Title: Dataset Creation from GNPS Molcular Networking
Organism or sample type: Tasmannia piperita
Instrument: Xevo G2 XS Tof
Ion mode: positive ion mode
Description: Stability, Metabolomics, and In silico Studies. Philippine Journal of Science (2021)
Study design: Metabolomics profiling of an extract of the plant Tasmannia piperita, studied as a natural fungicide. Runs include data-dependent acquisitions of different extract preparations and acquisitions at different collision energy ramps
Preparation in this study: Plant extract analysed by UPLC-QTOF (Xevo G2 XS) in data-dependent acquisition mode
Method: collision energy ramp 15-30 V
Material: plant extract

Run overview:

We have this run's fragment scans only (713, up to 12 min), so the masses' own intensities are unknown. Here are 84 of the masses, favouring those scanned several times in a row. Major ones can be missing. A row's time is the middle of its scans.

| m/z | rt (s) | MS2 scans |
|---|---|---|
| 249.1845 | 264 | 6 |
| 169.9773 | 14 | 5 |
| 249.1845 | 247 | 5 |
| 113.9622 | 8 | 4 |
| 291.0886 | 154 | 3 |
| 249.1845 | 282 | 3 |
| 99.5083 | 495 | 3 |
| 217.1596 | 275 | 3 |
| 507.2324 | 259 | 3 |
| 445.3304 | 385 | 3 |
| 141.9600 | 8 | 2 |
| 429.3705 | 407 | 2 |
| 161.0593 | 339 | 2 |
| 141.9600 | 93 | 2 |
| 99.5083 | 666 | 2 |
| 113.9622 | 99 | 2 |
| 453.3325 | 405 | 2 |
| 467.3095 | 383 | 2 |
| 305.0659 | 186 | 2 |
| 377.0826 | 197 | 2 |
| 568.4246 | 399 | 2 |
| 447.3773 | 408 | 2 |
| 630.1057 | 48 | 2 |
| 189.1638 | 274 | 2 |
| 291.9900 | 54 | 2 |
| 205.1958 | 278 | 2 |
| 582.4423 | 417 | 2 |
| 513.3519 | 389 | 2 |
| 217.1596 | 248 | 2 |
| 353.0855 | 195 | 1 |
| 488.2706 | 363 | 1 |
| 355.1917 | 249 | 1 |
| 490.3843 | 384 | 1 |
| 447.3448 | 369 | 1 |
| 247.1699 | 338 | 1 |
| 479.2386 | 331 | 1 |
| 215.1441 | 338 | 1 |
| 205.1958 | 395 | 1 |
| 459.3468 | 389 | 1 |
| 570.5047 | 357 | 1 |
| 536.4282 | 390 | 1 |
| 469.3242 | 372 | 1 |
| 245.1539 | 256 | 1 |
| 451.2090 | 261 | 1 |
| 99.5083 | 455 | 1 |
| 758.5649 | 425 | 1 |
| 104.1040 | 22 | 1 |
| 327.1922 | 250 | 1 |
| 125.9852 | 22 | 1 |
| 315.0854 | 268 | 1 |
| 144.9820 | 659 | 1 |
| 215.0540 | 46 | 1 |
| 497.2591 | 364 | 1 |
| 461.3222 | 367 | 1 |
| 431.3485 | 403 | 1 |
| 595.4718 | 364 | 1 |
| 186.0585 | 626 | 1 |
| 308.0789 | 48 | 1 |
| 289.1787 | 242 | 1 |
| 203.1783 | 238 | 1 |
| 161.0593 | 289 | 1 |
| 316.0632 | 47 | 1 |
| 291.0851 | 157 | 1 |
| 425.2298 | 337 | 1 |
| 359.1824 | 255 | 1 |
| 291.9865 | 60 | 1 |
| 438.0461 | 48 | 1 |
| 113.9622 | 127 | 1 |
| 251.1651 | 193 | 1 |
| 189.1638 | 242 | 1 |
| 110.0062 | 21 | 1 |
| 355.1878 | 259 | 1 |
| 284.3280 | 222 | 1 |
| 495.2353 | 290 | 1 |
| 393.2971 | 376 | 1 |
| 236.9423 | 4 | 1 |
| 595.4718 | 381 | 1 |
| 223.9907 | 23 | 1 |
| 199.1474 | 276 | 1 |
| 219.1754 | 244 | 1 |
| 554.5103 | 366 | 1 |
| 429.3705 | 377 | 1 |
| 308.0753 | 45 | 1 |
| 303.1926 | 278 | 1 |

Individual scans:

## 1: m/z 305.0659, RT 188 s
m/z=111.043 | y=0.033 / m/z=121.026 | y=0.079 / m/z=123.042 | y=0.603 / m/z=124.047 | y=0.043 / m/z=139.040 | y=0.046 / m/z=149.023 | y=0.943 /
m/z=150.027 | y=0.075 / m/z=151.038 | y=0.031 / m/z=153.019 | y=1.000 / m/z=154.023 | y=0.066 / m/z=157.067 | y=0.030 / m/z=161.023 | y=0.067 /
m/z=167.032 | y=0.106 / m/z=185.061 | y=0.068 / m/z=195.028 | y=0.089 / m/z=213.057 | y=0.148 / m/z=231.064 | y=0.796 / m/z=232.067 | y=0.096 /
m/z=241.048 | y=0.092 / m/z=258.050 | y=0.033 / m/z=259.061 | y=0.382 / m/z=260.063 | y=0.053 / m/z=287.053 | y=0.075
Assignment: [M+H]+, C15H12O7, OC1C(=O)c2c(O)cc(O)cc2OC1c1ccc(O)c(O)c1, Taxifolin [level 2] Ambiguous: 2-(3,4-dihydroxyphenyl)-3,5,7-trihydroxy-2,3-dihydrochromen-4-one (O=C1C(O)c2c(O)cc(O)cc2OC1c1ccc(O)c(O)c1) fits too. Belongs to Flavonoids.
Peaks: 111.043 C6H7O2+; 139.040 C7H7O3+; 149.023 C8H5O3+; 151.038 C8H7O3+; 153.019 C7H5O4+; 161.023 C9H5O3+; 185.061 C12H9O2+; 195.028 C9H7O5+; 231.064 C13H11O4+ (loss of C2H2O3); 241.048 C14H9O4+ (loss of CH2O2 + H2O); 259.061 C14H11O5+ (loss of CH2O2); 287.053 C15H11O6+ (loss of H2O)

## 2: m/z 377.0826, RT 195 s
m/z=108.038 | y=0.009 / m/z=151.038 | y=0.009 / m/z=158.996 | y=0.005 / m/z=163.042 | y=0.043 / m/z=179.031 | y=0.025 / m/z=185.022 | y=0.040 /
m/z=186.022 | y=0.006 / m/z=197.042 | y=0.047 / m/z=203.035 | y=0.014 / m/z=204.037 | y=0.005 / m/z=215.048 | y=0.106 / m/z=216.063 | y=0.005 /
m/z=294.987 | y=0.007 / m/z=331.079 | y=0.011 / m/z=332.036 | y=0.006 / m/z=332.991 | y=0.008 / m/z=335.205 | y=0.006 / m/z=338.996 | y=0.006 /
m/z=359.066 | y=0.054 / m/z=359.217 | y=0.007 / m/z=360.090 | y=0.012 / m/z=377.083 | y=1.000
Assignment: C16H18NaO9+; most likely C16H18O9 as [M+Na]+. No structure assigned. Estimated probability 0.94. Class: Organooxygen compounds.
Peaks: 151.038 C8H7O3+; 179.031 C7H8NaO4+; 197.042 C7H10NaO5+; 203.035 C11H7O4+; 331.079 C15H16NaO7+ (loss of CH2O2); 377.083 C16H18NaO9+ precursor
Possible structures for C16H18O9 [M+Na]+ (probability): 1-Caffeoylquinic acid, O=C(C=Cc1ccc(O)c(O)c1)OC1(C(=O)O)CC(O)C(O)C(O)C1 (0.12); Cryptochlorogenic acid, O=C(C=Cc1ccc(O)c(O)c1)OC1C(O)CC(O)(C(=O)O)CC1O (0.12); not listed (0.76)

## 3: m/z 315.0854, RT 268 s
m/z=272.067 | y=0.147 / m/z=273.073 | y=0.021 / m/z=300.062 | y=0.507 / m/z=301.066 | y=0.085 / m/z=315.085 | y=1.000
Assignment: [M+H]+ of C17H14O6; best candidate, uncertain: Pilloin, COc1cc(O)c2c(=O)cc(-c3ccc(OC)c(O)c3)oc2c1. Estimated probability 0.69. Class: Flavonoids.
Peaks: 273.073 C15H13O5+ (loss of C2H2O); 315.085 C17H15O6+ precursor
Possible structures for C17H14O6 [M+H]+ (probability): Pilloin, COc1cc(O)c2c(=O)cc(-c3ccc(OC)c(O)c3)oc2c1 (0.69); Velutin, COc1cc(O)c2c(=O)cc(-c3ccc(O)c(OC)c3)oc2c1 (0.08); not listed (0.23)

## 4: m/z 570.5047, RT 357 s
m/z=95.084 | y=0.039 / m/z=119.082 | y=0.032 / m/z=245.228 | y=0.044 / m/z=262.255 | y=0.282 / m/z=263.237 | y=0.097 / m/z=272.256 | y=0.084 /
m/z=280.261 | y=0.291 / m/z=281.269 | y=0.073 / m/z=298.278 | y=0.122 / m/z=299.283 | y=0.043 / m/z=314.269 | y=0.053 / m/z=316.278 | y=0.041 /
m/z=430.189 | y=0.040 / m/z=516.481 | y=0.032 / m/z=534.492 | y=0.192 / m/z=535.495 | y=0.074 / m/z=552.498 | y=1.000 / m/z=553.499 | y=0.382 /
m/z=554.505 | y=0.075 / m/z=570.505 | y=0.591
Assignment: C34H68NO5+; most likely C34H67NO5 as [M+H]+. No structure assigned. Estimated probability 0.97.
Peaks: 245.228 C18H29+; 262.255 C18H32N+; 263.237 C18H31O+; 280.261 C18H34NO+; 314.269 C18H36NO3+; 534.492 C34H64NO3+ (loss of 2 H2O); 552.498 C34H66NO4+ (loss of H2O); 570.505 C34H68NO5+ precursor

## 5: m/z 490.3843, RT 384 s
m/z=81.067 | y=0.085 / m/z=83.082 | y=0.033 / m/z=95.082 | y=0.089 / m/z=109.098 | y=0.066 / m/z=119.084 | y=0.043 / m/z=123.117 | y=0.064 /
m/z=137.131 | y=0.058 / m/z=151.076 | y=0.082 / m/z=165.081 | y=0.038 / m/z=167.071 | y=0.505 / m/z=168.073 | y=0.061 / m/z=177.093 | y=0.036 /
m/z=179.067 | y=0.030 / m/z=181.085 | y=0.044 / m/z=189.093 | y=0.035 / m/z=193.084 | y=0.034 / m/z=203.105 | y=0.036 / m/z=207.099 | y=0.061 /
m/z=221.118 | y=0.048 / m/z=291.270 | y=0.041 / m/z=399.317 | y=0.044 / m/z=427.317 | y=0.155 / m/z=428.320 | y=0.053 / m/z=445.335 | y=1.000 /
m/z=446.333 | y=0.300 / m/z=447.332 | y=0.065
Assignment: C30H52NO4+; most likely C30H48O4 as [M+NH4]+. No structure assigned. Estimated probability 0.88.
Peaks: 119.084 C9H11+; 123.117 C9H15+; 151.076 C9H11O2+; 167.071 C9H11O3+; 181.085 C10H13O3+; 221.118 C13H17O3+; 291.270 C20H35O+; 445.335 C28H45O4+ (loss of C2H7N)

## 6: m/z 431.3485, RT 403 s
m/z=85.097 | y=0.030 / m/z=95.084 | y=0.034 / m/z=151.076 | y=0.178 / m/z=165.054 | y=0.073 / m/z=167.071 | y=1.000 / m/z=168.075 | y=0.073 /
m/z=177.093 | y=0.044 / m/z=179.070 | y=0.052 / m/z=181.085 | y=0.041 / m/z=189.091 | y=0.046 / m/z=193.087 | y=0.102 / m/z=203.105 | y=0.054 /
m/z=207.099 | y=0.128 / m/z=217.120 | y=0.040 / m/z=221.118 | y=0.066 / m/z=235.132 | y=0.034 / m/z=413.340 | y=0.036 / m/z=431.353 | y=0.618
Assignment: C28H47O3+; most likely C28H46O3 as [M+H]+. No structure assigned. Estimated probability 0.74.
Peaks: 151.076 C9H11O2+; 165.054 C9H9O3+; 167.071 C9H11O3+; 179.070 C10H11O3+; 181.085 C10H13O3+; 189.091 C12H13O2+; 193.087 C11H13O3+; 203.105 C13H15O2+; 221.118 C13H17O3+; 431.353 C28H47O3+ precursor
Possible structures for C28H46O3 [M+H]+ (probability): CC(=CCC1=C(O)C(C)=C(C)C(=O)C1=O)CCCC(C)CCCC(C)CCCC(C)C (0.25); CC1=C(C)C2=C(CCC(C)(CCCC(C)CCCC(C)CCCC(C)C)O2)C(=O)C1=O (0.19); 2-hexadecyl-2,7,8-trimethyl-3,4-dihydrochromene-5,6-dione, CCCCCCCCCCCCCCCCC1(C)CCC2=C(O1)C(C)=C(C)C(=O)C2=O (0.03); not listed (0.53)

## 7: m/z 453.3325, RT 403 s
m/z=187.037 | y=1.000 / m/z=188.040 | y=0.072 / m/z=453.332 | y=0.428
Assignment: Elutes with scan 6, and the two masses fit one molecule, C28H46O3, as [M+H]+ there and [M+Na]+ here. So this ion is probably C28H46NaO3+.
Peaks: 187.037 C9H8NaO3+; 453.332 C28H46NaO3+ precursor

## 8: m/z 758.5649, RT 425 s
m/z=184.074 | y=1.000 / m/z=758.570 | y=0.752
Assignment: C42H81NO8P+; most likely C42H80NO8P as [M+H]+. No structure assigned. Estimated probability 0.94. Class: Glycerophospholipids.
Peaks: 184.074 C5H15NO4P+; 758.570 C42H81NO8P+ precursor

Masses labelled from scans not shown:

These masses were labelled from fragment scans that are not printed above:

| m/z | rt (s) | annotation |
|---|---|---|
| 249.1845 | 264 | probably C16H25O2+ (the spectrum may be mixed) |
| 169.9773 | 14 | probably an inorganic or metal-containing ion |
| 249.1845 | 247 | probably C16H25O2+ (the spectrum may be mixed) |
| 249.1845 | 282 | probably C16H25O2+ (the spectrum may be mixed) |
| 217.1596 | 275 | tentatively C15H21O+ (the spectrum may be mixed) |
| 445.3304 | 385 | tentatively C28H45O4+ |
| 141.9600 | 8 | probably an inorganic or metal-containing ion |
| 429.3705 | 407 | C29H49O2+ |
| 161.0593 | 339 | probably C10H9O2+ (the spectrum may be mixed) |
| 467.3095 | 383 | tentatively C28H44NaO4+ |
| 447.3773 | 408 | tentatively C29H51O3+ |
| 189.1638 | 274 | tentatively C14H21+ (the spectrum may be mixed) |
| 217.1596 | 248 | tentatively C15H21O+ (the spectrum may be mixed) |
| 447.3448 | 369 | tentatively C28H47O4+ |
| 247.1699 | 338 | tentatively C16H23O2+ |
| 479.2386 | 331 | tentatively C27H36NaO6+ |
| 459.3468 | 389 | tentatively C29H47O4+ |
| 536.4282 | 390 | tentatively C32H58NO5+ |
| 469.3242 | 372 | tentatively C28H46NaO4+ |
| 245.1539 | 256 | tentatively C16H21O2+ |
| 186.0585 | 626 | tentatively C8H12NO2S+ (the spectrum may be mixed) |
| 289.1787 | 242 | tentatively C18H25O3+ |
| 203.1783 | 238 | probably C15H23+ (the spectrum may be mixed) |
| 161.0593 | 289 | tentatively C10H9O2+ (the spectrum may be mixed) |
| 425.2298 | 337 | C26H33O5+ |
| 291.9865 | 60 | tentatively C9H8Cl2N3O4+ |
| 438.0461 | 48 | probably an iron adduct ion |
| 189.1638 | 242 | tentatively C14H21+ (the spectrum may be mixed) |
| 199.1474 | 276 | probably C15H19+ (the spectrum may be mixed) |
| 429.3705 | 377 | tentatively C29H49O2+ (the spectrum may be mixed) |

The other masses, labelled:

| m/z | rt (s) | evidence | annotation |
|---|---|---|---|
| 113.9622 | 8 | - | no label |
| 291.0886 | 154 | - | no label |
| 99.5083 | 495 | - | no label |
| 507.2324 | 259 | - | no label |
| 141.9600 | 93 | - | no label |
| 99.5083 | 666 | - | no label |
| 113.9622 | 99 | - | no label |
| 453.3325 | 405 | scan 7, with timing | probably [M+Na]+ of the molecule that gives 431.3485 (C28H46O3) |
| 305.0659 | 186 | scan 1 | putatively Taxifolin or an isomer, C15H12O7 [M+H]+ |
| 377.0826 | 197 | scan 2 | probably C16H18O9 [M+Na]+ |
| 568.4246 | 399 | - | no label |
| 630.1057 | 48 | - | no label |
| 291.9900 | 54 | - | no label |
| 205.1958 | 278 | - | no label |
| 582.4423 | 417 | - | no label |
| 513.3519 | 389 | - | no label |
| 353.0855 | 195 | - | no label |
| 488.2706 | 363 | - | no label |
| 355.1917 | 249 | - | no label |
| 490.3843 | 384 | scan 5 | probably C30H48O4 [M+NH4]+ |
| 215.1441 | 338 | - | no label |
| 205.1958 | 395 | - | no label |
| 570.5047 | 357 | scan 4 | probably C34H67NO5 [M+H]+ |
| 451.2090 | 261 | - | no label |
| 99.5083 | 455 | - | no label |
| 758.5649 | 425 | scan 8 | probably C42H80NO8P [M+H]+ |
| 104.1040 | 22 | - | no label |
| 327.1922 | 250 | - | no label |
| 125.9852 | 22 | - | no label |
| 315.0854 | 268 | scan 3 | tentatively Pilloin, C17H14O6 [M+H]+ |
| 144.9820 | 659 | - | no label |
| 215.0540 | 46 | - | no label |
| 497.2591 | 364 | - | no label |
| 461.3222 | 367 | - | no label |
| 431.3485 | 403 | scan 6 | probably C28H46O3 [M+H]+ |
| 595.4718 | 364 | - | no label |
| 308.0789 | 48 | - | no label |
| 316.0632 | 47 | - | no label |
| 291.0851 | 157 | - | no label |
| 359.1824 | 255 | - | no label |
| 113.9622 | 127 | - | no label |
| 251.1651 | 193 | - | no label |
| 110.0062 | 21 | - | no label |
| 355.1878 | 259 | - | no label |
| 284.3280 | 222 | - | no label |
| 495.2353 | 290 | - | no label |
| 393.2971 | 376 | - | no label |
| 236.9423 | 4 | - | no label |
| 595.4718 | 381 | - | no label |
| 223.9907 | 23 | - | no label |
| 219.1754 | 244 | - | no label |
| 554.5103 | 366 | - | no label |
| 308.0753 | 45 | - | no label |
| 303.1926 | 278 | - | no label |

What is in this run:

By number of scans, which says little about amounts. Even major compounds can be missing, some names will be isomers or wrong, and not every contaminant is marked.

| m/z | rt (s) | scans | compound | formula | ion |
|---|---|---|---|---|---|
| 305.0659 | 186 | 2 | putatively Taxifolin or an isomer | C15H12O7 | [M+H]+ |
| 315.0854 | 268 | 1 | tentatively Pilloin | C17H14O6 | [M+H]+ |